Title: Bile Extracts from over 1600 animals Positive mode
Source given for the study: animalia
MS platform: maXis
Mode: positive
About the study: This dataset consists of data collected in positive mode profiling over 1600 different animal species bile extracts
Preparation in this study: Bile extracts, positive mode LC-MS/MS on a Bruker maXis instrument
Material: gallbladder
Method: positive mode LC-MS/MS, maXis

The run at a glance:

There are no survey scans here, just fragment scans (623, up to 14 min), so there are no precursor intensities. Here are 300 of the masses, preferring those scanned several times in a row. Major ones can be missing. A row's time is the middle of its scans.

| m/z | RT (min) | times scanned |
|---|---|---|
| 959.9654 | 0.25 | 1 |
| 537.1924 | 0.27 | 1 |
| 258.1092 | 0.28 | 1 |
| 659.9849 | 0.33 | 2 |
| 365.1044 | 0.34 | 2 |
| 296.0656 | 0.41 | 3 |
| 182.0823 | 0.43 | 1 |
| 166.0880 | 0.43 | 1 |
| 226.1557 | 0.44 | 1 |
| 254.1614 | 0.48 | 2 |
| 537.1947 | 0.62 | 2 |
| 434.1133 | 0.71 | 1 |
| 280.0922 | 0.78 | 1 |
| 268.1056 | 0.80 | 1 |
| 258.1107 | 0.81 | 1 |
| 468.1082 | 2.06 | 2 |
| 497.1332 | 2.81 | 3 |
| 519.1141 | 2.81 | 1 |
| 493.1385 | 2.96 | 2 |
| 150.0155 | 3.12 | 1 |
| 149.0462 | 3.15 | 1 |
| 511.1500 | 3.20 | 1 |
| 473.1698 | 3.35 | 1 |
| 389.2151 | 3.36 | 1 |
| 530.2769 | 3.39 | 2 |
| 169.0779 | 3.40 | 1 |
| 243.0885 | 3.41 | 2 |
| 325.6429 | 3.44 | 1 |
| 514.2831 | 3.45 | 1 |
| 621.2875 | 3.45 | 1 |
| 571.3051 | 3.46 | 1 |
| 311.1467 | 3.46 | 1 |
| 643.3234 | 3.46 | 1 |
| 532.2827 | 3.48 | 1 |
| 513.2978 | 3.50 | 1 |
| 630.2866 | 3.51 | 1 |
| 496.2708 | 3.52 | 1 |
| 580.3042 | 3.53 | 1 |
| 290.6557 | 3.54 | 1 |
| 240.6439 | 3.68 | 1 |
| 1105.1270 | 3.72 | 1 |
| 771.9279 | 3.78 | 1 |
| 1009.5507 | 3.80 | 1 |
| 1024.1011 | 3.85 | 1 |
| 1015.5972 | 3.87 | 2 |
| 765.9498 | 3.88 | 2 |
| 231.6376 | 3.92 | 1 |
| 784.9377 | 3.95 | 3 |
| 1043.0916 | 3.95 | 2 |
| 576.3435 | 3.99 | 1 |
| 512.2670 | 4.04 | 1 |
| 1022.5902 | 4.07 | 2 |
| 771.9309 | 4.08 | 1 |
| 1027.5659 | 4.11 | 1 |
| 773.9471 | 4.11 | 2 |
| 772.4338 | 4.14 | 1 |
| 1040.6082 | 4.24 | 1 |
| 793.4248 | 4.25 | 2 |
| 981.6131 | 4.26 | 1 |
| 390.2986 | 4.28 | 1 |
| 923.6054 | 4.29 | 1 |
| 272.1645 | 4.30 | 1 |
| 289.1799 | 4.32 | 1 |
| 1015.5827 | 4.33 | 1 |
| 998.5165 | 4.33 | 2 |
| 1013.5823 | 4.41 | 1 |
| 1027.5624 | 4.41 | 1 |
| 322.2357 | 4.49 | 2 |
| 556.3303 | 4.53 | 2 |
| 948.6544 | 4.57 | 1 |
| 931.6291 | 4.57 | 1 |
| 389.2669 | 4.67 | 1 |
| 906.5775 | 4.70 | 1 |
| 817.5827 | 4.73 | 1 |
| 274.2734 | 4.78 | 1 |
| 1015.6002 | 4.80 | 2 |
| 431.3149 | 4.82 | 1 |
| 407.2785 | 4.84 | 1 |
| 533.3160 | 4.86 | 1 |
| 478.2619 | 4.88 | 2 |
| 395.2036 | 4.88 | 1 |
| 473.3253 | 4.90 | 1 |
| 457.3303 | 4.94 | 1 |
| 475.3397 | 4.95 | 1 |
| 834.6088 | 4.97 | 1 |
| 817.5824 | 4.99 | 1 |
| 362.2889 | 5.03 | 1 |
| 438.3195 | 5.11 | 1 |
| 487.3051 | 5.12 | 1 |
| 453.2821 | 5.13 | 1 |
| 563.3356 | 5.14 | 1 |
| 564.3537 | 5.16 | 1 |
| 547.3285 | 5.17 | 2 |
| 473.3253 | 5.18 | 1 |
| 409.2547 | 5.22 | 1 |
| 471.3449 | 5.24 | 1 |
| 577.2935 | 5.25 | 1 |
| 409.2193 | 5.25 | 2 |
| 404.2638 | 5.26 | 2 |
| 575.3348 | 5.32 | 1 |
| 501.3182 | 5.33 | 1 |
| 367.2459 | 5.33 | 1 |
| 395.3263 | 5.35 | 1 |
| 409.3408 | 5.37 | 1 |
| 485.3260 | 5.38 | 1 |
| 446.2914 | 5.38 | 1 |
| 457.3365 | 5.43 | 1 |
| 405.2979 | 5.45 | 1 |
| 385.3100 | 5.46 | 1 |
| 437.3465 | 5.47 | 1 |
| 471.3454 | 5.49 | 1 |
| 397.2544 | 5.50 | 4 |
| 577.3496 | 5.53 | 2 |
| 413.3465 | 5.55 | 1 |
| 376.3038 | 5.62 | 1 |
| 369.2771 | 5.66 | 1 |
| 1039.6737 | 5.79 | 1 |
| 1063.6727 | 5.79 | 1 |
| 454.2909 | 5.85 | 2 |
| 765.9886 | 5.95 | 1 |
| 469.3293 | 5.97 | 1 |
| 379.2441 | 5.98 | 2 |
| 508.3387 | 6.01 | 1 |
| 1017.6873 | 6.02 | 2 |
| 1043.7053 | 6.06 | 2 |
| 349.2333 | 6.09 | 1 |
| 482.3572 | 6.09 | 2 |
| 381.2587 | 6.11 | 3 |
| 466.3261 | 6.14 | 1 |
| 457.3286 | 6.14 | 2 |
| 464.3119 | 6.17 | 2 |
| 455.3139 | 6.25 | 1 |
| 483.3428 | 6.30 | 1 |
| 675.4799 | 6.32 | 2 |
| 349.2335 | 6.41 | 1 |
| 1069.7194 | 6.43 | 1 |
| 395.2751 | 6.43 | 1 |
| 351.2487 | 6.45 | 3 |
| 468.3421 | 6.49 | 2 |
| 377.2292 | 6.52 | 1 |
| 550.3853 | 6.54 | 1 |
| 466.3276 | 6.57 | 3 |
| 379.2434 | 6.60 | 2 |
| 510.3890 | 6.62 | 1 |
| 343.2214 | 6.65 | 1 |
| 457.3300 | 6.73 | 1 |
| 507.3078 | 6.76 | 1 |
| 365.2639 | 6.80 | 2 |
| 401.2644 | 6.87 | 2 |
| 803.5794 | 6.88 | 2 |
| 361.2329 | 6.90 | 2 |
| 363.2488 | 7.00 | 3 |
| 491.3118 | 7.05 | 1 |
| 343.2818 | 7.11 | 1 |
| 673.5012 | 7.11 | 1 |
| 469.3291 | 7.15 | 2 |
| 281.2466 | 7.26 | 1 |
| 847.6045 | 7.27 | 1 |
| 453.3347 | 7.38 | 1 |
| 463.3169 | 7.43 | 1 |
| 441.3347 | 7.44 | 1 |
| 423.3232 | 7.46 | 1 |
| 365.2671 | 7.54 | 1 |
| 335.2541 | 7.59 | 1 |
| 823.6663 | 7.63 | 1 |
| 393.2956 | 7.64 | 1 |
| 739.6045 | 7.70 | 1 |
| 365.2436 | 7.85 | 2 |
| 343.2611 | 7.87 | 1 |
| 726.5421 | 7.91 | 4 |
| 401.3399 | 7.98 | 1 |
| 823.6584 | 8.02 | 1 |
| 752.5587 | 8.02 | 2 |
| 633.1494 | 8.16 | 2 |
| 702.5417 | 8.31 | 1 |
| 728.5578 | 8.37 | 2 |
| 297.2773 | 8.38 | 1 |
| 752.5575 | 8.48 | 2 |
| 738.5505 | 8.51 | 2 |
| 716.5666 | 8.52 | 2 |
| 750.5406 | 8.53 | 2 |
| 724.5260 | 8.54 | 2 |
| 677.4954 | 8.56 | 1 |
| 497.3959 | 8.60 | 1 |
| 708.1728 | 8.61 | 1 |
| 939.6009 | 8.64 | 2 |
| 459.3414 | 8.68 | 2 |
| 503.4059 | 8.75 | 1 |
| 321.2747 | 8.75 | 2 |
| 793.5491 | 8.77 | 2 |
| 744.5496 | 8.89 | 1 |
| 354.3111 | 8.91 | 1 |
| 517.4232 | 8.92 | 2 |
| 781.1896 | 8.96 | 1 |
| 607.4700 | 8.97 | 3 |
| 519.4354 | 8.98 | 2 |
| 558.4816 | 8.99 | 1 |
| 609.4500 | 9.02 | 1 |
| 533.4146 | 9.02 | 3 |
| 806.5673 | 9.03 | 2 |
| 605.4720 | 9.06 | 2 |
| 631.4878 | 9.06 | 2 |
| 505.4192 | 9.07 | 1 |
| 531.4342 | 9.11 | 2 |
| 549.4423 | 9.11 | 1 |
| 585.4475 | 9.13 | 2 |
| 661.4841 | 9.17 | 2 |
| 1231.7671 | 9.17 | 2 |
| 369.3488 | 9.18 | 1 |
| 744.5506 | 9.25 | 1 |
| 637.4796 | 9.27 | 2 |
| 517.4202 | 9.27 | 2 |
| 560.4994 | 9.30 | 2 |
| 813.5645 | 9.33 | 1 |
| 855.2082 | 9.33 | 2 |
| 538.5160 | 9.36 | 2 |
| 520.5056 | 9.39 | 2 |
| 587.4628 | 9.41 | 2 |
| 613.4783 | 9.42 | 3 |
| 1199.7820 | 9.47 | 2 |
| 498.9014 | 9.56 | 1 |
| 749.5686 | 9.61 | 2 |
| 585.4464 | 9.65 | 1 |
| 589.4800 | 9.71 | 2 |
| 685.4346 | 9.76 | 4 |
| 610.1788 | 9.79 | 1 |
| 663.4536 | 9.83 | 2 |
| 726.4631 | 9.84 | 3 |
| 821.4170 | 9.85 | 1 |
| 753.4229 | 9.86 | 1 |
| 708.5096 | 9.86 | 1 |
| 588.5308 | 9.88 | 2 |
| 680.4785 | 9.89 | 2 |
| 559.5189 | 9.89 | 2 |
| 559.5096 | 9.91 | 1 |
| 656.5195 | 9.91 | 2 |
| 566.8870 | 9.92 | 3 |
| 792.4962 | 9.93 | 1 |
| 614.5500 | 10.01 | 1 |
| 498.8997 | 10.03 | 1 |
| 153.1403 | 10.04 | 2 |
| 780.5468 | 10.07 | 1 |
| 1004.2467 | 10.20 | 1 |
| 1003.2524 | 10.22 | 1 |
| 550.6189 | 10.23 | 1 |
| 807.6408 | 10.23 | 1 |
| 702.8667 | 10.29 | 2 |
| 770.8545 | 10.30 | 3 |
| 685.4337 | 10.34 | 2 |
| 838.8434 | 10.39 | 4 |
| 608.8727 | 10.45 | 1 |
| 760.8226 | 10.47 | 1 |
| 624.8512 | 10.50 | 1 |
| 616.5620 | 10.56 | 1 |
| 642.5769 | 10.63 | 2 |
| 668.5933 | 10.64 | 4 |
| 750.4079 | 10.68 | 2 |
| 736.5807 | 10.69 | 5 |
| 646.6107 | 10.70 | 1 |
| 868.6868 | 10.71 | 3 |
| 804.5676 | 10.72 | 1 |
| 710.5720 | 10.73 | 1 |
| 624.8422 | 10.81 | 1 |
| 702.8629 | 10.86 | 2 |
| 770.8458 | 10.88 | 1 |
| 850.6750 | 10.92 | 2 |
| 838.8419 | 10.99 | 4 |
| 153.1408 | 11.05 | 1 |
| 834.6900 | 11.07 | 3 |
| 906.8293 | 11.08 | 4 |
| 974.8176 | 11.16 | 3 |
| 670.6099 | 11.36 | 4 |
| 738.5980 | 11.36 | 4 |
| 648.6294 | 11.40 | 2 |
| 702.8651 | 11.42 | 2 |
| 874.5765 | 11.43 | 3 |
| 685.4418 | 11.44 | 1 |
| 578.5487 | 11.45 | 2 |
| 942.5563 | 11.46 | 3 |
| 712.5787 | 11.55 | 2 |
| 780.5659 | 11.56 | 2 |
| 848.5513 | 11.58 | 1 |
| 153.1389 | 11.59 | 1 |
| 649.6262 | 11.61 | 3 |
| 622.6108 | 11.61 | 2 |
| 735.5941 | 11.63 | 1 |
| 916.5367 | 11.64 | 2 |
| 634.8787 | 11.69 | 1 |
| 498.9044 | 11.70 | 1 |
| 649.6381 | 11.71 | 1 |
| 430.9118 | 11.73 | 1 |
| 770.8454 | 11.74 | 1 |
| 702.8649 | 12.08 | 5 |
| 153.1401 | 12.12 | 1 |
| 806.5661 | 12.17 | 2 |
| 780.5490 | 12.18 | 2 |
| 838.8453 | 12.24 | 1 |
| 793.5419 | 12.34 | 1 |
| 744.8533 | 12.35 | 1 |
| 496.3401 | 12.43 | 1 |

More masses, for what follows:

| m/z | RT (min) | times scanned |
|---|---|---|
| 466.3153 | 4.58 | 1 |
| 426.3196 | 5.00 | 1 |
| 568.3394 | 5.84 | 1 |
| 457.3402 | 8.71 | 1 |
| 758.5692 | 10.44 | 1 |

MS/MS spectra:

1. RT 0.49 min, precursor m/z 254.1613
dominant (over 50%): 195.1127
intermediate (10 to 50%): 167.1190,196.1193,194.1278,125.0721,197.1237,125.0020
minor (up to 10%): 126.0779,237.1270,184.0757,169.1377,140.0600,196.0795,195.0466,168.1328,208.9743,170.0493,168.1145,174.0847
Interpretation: [M+H]+ of C11H19N5O2; a weak lead is Verpacamide A, NC(N)=NCCCC1NC(=O)C2CCCN2C1=O or something close to it.
Peak formulas, by exact mass: 125.0721: C6H9N2O+ | 167.1190: C9H15N2O+ loss of C2H5N3O | 168.1145: C8H14N3O+ loss of C3H6N2O | 194.1278: C10H16N3O+ loss of CH4N2O | 195.1127: C10H15N2O2+ loss of CH5N3 | 196.1193: C8H14N5O+ loss of C3H6O

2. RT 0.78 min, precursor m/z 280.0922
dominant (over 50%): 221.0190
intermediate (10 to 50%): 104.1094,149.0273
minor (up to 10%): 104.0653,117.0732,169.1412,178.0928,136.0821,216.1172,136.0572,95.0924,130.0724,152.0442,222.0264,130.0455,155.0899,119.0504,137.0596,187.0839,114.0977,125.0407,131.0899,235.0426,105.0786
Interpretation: [M+Na]+ of C8H20NO6P; a weak lead is Glycero-3-phosphocholine, C[N+](C)(C)CCOP(=O)([O-])OCC(O)CO or something close to it.
Peak formulas, by exact mass: 119.0504: C8H7O+ | 137.0596: C8H9O2+ | 221.0190: C5H11NaO6P+ loss of C3H9N
Possible structures for C8H20NO6P [M+Na]+ (probability): 28% Glycero-3-phosphocholine, C[N+](C)(C)CCOP(=O)([O-])OCC(O)CO | 72% other

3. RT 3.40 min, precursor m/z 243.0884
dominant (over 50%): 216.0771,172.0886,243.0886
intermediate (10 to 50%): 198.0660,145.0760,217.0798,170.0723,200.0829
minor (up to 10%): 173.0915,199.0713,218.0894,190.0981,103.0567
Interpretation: Putatively lumichrome (C12H10N4O2, [M+H]+): Cc1cc2nc3[nH]c(=O)[nH]c(=O)c3nc2cc1C.
Peak formulas, by exact mass: 145.0760: C9H9N2+ loss of C3H2N2O2 | 170.0723: C10H8N3+ loss of C2H3NO2 | 172.0886: C10H10N3+ loss of C2HNO2 | 198.0660: C11H8N3O+ loss of CH3NO | 200.0829: C11H10N3O+ loss of HNCO | 216.0771: C11H10N3O2+ loss of HCN | 243.0886: C12H11N4O2+ precursor

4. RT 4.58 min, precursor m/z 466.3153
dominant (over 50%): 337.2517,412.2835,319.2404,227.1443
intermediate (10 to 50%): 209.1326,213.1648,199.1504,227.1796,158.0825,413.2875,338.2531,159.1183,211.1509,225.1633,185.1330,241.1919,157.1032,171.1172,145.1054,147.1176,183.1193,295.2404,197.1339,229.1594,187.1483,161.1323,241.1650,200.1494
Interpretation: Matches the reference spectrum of glycocholic acid. Formula C26H43NO6, ion [M+H]+, structure CC(CCC(=O)NCC(=O)O)C1CCC2C3C(O)CC4CC(O)CCC4(C)C3CC(O)C12C.
Peak formulas, by exact mass: 147.1176: C11H15+ | 158.0825: C7H12NO3+ (*C(C)CCC(=O)NCC(=O)O) | 159.1183: C12H15+ | 161.1323: C12H17+ | 171.1172: C13H15+ | 185.1330: C14H17+ | 187.1483: C14H19+ | 197.1339: C15H17+ | 199.1504: C15H19+ | 209.1326: C16H17+ | 213.1648: C16H21+ | 225.1633: C17H21+ | 227.1443: C16H19O+ | 227.1796: C17H23+ | 229.1594: C16H21O+ | 319.2404: C24H31+ | 337.2517: C24H33O+

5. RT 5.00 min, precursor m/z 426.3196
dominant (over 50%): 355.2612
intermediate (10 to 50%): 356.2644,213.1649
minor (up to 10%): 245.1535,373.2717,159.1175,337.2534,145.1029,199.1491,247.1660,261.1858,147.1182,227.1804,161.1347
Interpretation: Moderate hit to cholic acid, C(CC(C)C1CCC2C3C(O)CC4CC(O)CCC4(C)C3CC(O)C12C)C(=O)O; C24H40O5 as [M+NH4]+. The formula is firmer than the structure.
Peak formulas, by exact mass: 145.1029: C11H13+ | 147.1182: C11H15+ | 159.1175: C12H15+ | 199.1491: C15H19+ | 213.1649: C16H21+ | 227.1804: C17H23+ | 337.2534: C24H33O+ | 355.2612: C24H35O2+

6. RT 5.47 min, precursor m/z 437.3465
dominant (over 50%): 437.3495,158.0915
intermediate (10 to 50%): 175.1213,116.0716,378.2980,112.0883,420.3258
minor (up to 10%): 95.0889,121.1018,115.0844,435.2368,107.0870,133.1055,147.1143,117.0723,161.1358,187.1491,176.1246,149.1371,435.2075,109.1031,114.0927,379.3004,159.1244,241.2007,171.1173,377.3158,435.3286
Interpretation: Likely the lipid FA 18:2 amide of arginine (C24H44N4O3, [M+H]+).
Peak formulas, by exact mass: 107.0870: C8H11+ | 114.0927: C6H12NO+ | 116.0716: C5H10NO2+ | 121.1018: C9H13+ | 147.1143: C6H15N2O2+ | 158.0915: C6H12N3O2+ | 159.1244: C6H15N4O+ | 171.1173: C13H15+ | 187.1491: C14H19+ | 377.3158: C23H41N2O2+ loss of CH4N2O | 420.3258: C24H42N3O3+ loss of NH3 | 437.3495: C24H45N4O3+ precursor

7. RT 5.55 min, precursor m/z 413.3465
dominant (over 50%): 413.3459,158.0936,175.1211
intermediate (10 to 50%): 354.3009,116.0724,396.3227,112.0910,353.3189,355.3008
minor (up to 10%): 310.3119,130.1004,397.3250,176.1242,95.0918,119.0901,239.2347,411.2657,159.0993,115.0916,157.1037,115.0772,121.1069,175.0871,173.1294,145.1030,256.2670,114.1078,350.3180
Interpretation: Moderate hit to C16:0 N-Acyl Arginine, CCCCCCCCCCCCCCCC(=O)NC(CCCN=C(N)N)C(=O)O; C22H44N4O3 as [M+H]+. The formula is firmer than the structure. Branching and double-bond position are not determined by this spectrum.
Peak formulas, by exact mass: 158.0936: C6H12N3O2+ | 310.3119: C20H40NO+ | 350.3180: C21H40N3O+ loss of CH5NO2 | 353.3189: C21H41N2O2+ loss of CH4N2O | 354.3009: C21H40NO3+ loss of CH5N3 | 396.3227: C22H42N3O3+ loss of NH3 | 413.3459: C22H45N4O3+ precursor

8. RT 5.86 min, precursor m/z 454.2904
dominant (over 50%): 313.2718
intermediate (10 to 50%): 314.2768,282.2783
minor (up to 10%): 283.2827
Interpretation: Lipid: LPE 16:0 (C21H44NO7P, [M+H]+). The spectrum gives chain length, not branching or attachment site.
Peak formulas, by exact mass: 282.2783: C18H36NO+

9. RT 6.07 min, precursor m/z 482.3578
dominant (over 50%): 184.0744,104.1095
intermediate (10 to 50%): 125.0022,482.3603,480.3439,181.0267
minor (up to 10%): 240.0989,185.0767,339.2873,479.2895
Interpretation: Likely the lipid LPC O-16:0 (C24H52NO6P, [M+H]+).
Peak formulas, by exact mass: 181.0267: C5H10O5P+ | 184.0744: C5H15NO4P+ | 240.0989: C8H19NO5P+ | 482.3603: C24H53NO6P+ precursor

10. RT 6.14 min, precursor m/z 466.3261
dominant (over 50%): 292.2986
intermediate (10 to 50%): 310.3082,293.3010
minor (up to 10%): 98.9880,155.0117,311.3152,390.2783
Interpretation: Likely the lipid LPE O-18:1 (C23H48NO6P, [M+H]+).
Peak formulas, by exact mass: 155.0117: C3H8O5P+ | 292.2986: C20H38N+ | 390.2783: C20H41NO4P+ loss of C3H8O2

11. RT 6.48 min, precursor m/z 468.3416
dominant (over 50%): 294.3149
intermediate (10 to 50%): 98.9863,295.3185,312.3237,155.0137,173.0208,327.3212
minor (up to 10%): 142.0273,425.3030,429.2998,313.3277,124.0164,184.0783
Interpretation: Likely the lipid LPE O-18:0 (C23H50NO6P, [M+H]+).
Peak formulas, by exact mass: 124.0164: C2H7NO3P+ | 142.0273: C2H9NO4P+ | 173.0208: C3H10O6P+ | 294.3149: C20H40N+ | 425.3030: C21H46O6P+ loss of C2H5N

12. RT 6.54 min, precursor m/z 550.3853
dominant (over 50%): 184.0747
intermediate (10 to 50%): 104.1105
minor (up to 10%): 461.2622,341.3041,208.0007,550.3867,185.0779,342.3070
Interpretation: [M+H]+ of LPC 20:1, C28H56NO7P.
Peak formulas, by exact mass: 208.0007: C5H7NO6P+ | 341.3041: C21H41O3+ | 550.3867: C28H57NO7P+ precursor

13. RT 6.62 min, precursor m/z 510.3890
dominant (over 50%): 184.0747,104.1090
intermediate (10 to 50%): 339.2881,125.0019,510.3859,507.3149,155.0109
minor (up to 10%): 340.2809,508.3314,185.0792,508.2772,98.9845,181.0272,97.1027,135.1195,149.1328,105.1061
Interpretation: Tentatively the lipid LPC O-18:0 (C26H56NO6P, [M+H]+).
Peak formulas, by exact mass: 97.1027: C7H13+ | 98.9845: H4O4P+ | 149.1328: C11H17+ | 155.0109: C3H8O5P+ | 181.0272: C5H10O5P+

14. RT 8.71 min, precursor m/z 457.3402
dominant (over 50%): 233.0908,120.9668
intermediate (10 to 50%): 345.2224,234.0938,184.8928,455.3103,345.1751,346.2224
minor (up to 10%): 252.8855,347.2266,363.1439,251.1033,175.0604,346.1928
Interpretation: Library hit: Tris(2-ethylhexyl)phosphate; C24H51O4P; [M+Na]+; C(CCC)C(CC)COP(=O)(OCC(CC)CCCC)OCC(CC)CCCC.
Peak formulas, by exact mass: 233.0908: C8H19NaO4P+

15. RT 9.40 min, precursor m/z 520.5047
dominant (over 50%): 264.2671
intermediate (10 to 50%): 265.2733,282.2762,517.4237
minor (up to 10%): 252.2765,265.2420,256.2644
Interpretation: Fragments are those of a ceramide. Mass fits Cer 18:1;O2/16:0, C34H67NO3, as [M+H-H2O]+. Double-bond positions are not determined.
Peak formulas, by exact mass: 256.2644: C16H34NO+ | 264.2671: C18H34N+

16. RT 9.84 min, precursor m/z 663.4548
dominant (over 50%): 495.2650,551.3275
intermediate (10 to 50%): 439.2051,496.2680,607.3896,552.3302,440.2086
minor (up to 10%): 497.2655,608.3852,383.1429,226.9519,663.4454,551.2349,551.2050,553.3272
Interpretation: [M+H]+, C42H63O4P, CC(C)(C)c1ccc(OP(=O)(Oc2ccc(C(C)(C)C)cc2C(C)(C)C)Oc2ccc(C(C)(C)C)cc2C(C)(C)C)c(C(C)(C)C)c1, Tris(2,4-di-tert-butylphenyl)phosphate [level 2] Regioisomers cannot be ruled out by MS2.
Peak formulas, by exact mass: 383.1429: C22H24O4P+ | 439.2051: C26H32O4P+ | 495.2650: C30H40O4P+ | 551.3275: C34H48O4P+ | 607.3896: C38H56O4P+ loss of C4H8

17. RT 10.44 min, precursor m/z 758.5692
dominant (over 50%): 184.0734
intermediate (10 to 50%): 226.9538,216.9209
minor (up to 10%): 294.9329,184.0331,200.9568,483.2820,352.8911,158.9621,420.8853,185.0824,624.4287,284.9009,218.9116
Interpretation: Fragments are those of a phosphatidylcholine. Mass fits PC 34:2, C42H80NO8P, as [M+H]+. Sum composition; the individual chains are not resolved.
Peak formulas, by exact mass: 184.0734: C5H15NO4P+ | 185.0824: C9H13O4+

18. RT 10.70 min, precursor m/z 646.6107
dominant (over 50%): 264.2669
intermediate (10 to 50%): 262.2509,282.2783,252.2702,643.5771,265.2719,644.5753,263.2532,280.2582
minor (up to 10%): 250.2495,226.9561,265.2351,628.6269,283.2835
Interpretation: ceramide; Cer 42:3;O2; C42H79NO3; [M+H]+. Only the total of carbons and double bonds is known.
Peak formulas, by exact mass: 252.2702: C17H34N+ | 282.2783: C18H36NO+

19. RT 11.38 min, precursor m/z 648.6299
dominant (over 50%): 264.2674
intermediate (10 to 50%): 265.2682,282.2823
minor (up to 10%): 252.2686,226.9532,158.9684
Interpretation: ceramide; Cer 18:1;O2/24:1; C42H81NO3; [M+H]+. Double-bond positions are not determined.
Peak formulas, by exact mass: 252.2686: C17H34N+ | 264.2674: C18H34N+ | 282.2823: C18H36NO+

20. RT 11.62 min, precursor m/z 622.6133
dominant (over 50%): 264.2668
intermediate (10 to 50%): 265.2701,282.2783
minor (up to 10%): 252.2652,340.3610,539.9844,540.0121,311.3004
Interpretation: ceramide; Cer 18:1;O2/22:0; C40H79NO3; [M+H]+.
Peak formulas, by exact mass: 282.2783: C18H36NO+ | 340.3610: C22H46NO+

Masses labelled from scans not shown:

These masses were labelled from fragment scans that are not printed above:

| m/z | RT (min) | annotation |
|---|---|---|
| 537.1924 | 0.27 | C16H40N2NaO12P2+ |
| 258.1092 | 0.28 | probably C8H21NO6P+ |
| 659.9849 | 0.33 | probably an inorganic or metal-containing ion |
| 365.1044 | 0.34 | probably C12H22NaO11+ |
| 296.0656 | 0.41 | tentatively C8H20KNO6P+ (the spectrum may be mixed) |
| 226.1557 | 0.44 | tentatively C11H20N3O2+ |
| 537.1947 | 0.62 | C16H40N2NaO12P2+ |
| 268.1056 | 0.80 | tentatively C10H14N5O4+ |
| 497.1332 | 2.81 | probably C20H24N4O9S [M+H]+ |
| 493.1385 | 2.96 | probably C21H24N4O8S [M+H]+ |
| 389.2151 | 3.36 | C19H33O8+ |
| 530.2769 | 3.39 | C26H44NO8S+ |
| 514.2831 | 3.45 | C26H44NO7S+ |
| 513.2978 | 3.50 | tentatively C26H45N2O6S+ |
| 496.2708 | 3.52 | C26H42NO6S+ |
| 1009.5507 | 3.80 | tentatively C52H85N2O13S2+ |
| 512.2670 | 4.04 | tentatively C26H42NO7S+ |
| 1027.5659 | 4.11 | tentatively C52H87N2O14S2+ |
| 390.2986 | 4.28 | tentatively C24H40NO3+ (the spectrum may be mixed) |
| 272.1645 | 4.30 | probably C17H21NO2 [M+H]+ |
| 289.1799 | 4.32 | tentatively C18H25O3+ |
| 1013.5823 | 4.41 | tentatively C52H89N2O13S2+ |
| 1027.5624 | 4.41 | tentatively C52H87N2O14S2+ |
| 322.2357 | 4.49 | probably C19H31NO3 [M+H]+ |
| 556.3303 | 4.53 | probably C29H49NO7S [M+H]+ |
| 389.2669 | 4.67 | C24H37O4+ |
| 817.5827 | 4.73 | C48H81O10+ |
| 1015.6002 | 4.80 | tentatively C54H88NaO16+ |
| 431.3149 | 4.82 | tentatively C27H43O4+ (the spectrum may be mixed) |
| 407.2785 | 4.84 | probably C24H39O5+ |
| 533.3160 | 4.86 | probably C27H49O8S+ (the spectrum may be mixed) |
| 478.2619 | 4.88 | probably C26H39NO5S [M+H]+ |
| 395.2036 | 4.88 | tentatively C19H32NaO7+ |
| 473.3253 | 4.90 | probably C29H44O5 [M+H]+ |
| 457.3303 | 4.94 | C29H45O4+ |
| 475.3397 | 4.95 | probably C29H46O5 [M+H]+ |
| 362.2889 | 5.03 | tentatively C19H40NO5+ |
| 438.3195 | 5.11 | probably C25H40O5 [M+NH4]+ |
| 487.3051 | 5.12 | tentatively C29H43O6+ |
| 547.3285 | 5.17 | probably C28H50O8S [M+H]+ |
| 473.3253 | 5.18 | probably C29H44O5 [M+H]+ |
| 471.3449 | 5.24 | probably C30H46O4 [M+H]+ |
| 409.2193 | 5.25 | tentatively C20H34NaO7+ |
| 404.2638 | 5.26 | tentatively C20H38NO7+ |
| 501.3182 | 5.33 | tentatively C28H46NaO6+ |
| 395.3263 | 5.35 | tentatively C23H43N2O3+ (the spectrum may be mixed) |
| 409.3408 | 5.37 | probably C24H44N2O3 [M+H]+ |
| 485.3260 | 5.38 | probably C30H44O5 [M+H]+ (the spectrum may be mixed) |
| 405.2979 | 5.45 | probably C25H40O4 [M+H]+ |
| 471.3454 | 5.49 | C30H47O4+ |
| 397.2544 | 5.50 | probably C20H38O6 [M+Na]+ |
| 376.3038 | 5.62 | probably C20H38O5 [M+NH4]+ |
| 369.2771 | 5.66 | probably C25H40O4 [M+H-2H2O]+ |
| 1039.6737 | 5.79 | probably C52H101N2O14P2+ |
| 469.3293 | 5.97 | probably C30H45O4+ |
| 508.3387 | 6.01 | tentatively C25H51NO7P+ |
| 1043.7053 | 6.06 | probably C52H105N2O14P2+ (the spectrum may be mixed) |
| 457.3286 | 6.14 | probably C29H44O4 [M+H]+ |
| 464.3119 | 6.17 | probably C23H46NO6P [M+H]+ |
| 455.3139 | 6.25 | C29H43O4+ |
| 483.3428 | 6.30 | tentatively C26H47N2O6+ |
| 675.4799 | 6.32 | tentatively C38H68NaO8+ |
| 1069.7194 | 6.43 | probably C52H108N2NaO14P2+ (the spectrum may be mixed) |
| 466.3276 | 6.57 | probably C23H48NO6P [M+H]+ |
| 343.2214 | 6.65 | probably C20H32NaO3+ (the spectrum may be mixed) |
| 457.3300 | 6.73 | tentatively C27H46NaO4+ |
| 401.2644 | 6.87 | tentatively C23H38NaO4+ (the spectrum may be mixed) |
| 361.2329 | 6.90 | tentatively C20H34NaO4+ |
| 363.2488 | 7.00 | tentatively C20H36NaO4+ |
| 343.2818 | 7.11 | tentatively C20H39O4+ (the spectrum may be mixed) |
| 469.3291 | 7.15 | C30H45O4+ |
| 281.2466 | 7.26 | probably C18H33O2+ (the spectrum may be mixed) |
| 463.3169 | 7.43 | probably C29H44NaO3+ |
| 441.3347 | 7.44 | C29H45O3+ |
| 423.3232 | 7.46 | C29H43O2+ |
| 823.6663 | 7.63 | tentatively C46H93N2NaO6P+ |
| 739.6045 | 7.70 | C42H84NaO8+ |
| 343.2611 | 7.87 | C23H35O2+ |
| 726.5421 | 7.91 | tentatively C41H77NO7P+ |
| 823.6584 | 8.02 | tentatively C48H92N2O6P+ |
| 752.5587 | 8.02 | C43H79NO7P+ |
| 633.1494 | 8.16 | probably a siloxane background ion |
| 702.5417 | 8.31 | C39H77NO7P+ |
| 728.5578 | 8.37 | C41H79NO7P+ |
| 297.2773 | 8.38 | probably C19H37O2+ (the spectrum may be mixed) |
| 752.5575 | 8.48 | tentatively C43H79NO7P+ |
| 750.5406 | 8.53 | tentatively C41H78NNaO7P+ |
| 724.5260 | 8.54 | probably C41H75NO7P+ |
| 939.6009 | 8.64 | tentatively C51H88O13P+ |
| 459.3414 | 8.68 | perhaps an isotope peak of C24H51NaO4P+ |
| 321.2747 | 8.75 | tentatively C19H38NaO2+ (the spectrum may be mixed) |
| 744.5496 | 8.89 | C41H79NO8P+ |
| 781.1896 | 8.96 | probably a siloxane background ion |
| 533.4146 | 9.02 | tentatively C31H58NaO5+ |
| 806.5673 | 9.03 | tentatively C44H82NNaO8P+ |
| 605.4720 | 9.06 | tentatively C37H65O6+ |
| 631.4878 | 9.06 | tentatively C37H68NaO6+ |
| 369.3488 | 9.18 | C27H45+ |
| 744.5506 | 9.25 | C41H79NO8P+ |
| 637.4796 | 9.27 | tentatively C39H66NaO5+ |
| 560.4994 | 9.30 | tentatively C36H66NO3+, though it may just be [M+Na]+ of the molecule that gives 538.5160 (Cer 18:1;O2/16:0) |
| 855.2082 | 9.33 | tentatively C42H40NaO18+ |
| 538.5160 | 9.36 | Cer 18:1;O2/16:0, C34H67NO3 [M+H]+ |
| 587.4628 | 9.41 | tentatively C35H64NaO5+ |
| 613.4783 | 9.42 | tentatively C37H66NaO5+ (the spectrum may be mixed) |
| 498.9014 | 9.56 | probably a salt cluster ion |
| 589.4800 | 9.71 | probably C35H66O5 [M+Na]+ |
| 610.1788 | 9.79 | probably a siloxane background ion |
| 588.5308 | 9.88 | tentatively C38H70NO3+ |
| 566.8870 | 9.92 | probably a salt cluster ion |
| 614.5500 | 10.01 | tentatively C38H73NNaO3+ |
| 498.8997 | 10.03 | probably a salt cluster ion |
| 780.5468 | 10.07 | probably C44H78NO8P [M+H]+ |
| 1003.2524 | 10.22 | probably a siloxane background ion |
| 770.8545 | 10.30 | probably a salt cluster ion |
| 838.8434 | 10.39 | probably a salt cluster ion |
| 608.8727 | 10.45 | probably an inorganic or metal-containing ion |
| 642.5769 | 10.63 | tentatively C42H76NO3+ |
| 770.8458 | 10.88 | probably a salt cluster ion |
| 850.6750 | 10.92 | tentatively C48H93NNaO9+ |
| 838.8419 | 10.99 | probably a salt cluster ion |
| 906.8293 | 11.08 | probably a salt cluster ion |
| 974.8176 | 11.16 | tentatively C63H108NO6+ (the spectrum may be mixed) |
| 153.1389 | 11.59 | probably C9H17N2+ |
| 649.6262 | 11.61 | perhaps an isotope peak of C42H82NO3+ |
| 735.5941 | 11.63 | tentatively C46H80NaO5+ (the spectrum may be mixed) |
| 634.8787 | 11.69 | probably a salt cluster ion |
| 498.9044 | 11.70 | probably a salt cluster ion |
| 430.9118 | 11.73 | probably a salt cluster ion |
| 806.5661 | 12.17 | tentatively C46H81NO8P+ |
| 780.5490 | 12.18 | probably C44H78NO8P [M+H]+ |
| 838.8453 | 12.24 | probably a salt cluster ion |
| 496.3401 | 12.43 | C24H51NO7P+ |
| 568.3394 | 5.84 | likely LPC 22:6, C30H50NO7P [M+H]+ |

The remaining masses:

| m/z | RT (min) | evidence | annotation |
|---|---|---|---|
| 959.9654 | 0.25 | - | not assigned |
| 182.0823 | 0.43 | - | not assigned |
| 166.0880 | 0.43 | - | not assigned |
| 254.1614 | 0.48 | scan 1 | tentatively Verpacamide A or an isomer, C11H19N5O2 [M+H]+ |
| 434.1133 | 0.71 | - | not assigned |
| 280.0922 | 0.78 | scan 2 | tentatively Glycero-3-phosphocholine or an isomer, C8H20NO6P [M+Na]+ |
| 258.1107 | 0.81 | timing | probably [M+H]+ of the molecule that gives 280.0922 (tentatively Glycero-3-phosphocholine or an isomer) |
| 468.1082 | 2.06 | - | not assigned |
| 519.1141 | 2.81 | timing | probably [M+Na]+ of the molecule that gives 497.1332 (C20H24N4O9S) |
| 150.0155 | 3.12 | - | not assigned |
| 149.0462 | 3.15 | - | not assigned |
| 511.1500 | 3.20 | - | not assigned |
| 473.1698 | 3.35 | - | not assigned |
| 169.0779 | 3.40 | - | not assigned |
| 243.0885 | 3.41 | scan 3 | putatively lumichrome, C12H10N4O2 [M+H]+ |
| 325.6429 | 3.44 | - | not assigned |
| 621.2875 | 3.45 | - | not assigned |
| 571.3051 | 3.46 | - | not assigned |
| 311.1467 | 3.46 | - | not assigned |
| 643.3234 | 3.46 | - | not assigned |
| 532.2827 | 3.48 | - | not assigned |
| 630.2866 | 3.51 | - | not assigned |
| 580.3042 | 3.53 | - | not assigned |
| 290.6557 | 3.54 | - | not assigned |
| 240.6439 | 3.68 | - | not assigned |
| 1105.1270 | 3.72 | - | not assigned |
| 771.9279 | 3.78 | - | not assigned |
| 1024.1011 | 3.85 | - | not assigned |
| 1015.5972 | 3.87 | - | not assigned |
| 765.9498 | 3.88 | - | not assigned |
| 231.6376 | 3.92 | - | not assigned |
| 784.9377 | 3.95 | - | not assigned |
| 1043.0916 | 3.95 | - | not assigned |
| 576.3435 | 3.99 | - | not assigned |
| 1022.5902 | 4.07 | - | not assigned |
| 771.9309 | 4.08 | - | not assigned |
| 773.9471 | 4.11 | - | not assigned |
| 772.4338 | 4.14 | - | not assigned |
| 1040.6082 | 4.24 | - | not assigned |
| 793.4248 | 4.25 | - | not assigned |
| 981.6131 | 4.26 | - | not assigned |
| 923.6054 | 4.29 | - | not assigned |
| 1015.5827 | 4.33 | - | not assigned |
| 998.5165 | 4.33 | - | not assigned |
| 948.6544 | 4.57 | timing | probably [2M+NH4]+ of the molecule that gives 466.3153 (putatively glycocholic acid) |
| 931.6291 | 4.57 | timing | probably [2M+H]+ of the molecule that gives 466.3153 (putatively glycocholic acid) |
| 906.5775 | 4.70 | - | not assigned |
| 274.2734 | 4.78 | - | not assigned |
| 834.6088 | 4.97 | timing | probably [2M+NH4]+ of the molecule that gives 426.3196 (tentatively cholic acid or an isomer) |
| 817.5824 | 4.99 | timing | probably [2M+H]+ of the molecule that gives 426.3196 (tentatively cholic acid or an isomer) |
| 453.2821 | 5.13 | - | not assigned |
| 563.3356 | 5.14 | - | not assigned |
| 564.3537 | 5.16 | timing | probably [M+NH4]+ of the molecule that gives 547.3285 (C28H50O8S) |
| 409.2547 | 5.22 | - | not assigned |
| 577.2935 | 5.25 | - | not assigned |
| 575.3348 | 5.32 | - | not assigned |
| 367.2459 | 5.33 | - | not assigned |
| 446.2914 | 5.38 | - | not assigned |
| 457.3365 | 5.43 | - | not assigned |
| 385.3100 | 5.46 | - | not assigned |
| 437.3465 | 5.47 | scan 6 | likely FA 18:2 amide of arginine, C24H44N4O3 [M+H]+ |
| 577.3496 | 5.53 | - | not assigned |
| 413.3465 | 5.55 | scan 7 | tentatively C16:0 N-Acyl Arginine or an isomer, C22H44N4O3 [M+H]+ |
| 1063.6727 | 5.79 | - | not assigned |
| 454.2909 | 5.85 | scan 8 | LPE 16:0, C21H44NO7P [M+H]+ |
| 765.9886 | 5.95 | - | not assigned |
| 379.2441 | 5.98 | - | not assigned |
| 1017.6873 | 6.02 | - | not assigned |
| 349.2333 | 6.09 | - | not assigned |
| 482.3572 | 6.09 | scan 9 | likely LPC O-16:0, C24H52NO6P [M+H]+ |
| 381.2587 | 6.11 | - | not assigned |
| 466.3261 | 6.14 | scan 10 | likely LPE O-18:1, C23H48NO6P [M+H]+ |
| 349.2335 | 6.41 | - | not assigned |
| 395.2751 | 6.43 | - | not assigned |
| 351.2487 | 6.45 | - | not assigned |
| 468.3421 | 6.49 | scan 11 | likely LPE O-18:0, C23H50NO6P [M+H]+ |
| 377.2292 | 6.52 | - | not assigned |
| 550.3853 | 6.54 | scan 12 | LPC 20:1, C28H56NO7P [M+H]+ |
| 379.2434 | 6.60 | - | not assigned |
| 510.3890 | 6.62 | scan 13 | tentatively LPC O-18:0, C26H56NO6P [M+H]+ |
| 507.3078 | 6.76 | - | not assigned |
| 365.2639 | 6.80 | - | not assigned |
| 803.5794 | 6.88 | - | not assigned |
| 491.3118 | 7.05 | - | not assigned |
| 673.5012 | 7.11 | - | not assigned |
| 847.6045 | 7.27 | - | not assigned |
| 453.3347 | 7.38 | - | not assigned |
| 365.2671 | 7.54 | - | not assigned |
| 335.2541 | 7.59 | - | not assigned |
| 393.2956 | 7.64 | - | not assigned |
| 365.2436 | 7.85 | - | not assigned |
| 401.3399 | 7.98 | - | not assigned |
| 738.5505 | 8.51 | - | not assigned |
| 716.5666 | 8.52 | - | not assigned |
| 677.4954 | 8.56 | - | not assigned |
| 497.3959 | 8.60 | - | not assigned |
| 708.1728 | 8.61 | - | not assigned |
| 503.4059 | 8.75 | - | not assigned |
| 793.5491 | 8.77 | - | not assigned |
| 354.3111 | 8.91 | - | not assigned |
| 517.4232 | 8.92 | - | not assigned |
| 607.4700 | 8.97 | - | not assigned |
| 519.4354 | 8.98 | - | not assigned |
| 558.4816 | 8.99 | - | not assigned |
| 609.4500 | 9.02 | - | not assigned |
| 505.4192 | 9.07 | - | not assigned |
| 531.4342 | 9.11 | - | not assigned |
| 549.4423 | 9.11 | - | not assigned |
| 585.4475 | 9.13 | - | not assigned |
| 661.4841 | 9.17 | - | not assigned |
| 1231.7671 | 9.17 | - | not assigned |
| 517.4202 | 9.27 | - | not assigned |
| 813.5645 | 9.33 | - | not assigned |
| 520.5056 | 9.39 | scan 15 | Cer 18:1;O2/16:0, C34H67NO3 [M+H-H2O]+ |
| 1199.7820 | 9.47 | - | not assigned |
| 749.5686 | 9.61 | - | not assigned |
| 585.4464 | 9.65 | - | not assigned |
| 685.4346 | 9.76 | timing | probably [M+Na]+ of the molecule that gives 663.4536 (putatively Tris(2,4-di-tert-butylphenyl)phosphate), usually a lab contaminant |
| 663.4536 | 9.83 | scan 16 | putatively Tris(2,4-di-tert-butylphenyl)phosphate, C42H63O4P [M+H]+, usually a lab contaminant |
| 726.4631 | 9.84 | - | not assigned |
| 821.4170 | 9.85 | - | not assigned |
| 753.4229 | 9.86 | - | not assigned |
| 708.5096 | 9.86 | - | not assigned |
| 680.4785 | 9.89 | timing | probably [M+NH4]+ of the molecule that gives 663.4536 (putatively Tris(2,4-di-tert-butylphenyl)phosphate), usually a lab contaminant |
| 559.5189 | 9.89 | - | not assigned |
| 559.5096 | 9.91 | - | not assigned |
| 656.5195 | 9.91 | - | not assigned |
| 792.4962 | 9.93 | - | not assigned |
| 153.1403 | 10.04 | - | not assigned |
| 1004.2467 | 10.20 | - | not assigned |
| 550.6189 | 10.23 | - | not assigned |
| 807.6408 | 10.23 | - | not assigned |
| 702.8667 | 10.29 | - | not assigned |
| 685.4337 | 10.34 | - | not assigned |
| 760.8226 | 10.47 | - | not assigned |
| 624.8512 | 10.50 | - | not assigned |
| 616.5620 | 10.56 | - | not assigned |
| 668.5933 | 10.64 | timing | probably [M+Na]+ of the molecule that gives 646.6107 (Cer 42:3;O2) |
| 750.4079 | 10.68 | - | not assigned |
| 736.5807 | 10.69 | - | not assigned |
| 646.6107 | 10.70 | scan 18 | Cer 42:3;O2, C42H79NO3 [M+H]+ |
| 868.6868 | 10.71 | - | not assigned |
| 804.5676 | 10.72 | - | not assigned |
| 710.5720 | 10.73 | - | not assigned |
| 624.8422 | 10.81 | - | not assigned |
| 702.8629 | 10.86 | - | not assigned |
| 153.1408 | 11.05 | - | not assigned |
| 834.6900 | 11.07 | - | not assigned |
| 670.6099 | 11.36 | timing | probably [M+Na]+ of the molecule that gives 648.6294 (Cer 18:1;O2/24:1) |
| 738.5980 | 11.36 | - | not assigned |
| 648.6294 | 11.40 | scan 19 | Cer 18:1;O2/24:1, C42H81NO3 [M+H]+ |
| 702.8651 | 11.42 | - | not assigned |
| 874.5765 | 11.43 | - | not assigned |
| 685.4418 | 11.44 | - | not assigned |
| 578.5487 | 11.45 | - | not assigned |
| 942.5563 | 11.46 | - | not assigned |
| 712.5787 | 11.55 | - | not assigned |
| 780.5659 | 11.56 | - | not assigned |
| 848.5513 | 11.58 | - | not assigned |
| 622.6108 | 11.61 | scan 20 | Cer 18:1;O2/22:0, C40H79NO3 [M+H]+ |
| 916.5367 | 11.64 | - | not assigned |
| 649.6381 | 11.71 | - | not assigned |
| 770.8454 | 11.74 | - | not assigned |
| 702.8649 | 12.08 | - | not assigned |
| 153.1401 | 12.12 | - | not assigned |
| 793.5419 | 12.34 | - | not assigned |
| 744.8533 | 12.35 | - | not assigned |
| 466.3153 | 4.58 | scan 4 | putatively glycocholic acid, C26H43NO6 [M+H]+ |
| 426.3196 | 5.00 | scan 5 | tentatively cholic acid or an isomer, C24H40O5 [M+NH4]+ |
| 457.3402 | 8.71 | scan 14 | putatively Tris(2-ethylhexyl)phosphate, C24H51O4P [M+Na]+, usually a lab contaminant |
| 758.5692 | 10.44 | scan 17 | PC 34:2, C42H80NO8P [M+H]+ |

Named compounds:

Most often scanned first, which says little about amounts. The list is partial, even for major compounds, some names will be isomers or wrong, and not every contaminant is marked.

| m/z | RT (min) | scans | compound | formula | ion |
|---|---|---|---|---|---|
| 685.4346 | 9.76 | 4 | putatively Tris(2,4-di-tert-butylphenyl)phosphate, usually a lab contaminant | C42H63O4P | probably [M+Na]+ |
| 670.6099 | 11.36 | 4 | Cer 18:1;O2/24:1 | C42H81NO3 | probably [M+Na]+ |
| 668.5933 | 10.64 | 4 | Cer 42:3;O2 | C42H79NO3 | probably [M+Na]+ |
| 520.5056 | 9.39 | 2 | Cer 18:1;O2/16:0 | C34H67NO3 | [M+H-H2O]+ |
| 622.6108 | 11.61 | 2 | Cer 18:1;O2/22:0 | C40H79NO3 | [M+H]+ |
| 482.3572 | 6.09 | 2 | likely LPC O-16:0 | C24H52NO6P | [M+H]+ |
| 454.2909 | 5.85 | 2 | LPE 16:0 | C21H44NO7P | [M+H]+ |
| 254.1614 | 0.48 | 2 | tentatively Verpacamide A or an isomer | C11H19N5O2 | [M+H]+ |
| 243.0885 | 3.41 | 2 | putatively lumichrome | C12H10N4O2 | [M+H]+ |
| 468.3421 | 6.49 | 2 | likely LPE O-18:0 | C23H50NO6P | [M+H]+ |
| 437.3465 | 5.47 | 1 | likely FA 18:2 amide of arginine | C24H44N4O3 | [M+H]+ |
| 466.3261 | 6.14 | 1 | likely LPE O-18:1 | C23H48NO6P | [M+H]+ |
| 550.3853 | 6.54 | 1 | LPC 20:1 | C28H56NO7P | [M+H]+ |
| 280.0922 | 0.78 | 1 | tentatively Glycero-3-phosphocholine or an isomer | C8H20NO6P | [M+Na]+ |
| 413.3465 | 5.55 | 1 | tentatively C16:0 N-Acyl Arginine or an isomer | C22H44N4O3 | [M+H]+ |
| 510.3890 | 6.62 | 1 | tentatively LPC O-18:0 | C26H56NO6P | [M+H]+ |
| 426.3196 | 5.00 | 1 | tentatively cholic acid or an isomer | C24H40O5 | [M+NH4]+ |
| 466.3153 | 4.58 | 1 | putatively glycocholic acid | C26H43NO6 | [M+H]+ |
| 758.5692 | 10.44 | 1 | PC 34:2 | C42H80NO8P | [M+H]+ |
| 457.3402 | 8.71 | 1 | putatively Tris(2-ethylhexyl)phosphate, usually a lab contaminant | C24H51O4P | [M+Na]+ |
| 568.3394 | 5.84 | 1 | likely LPC 22:6 | C30H50NO7P | [M+H]+ |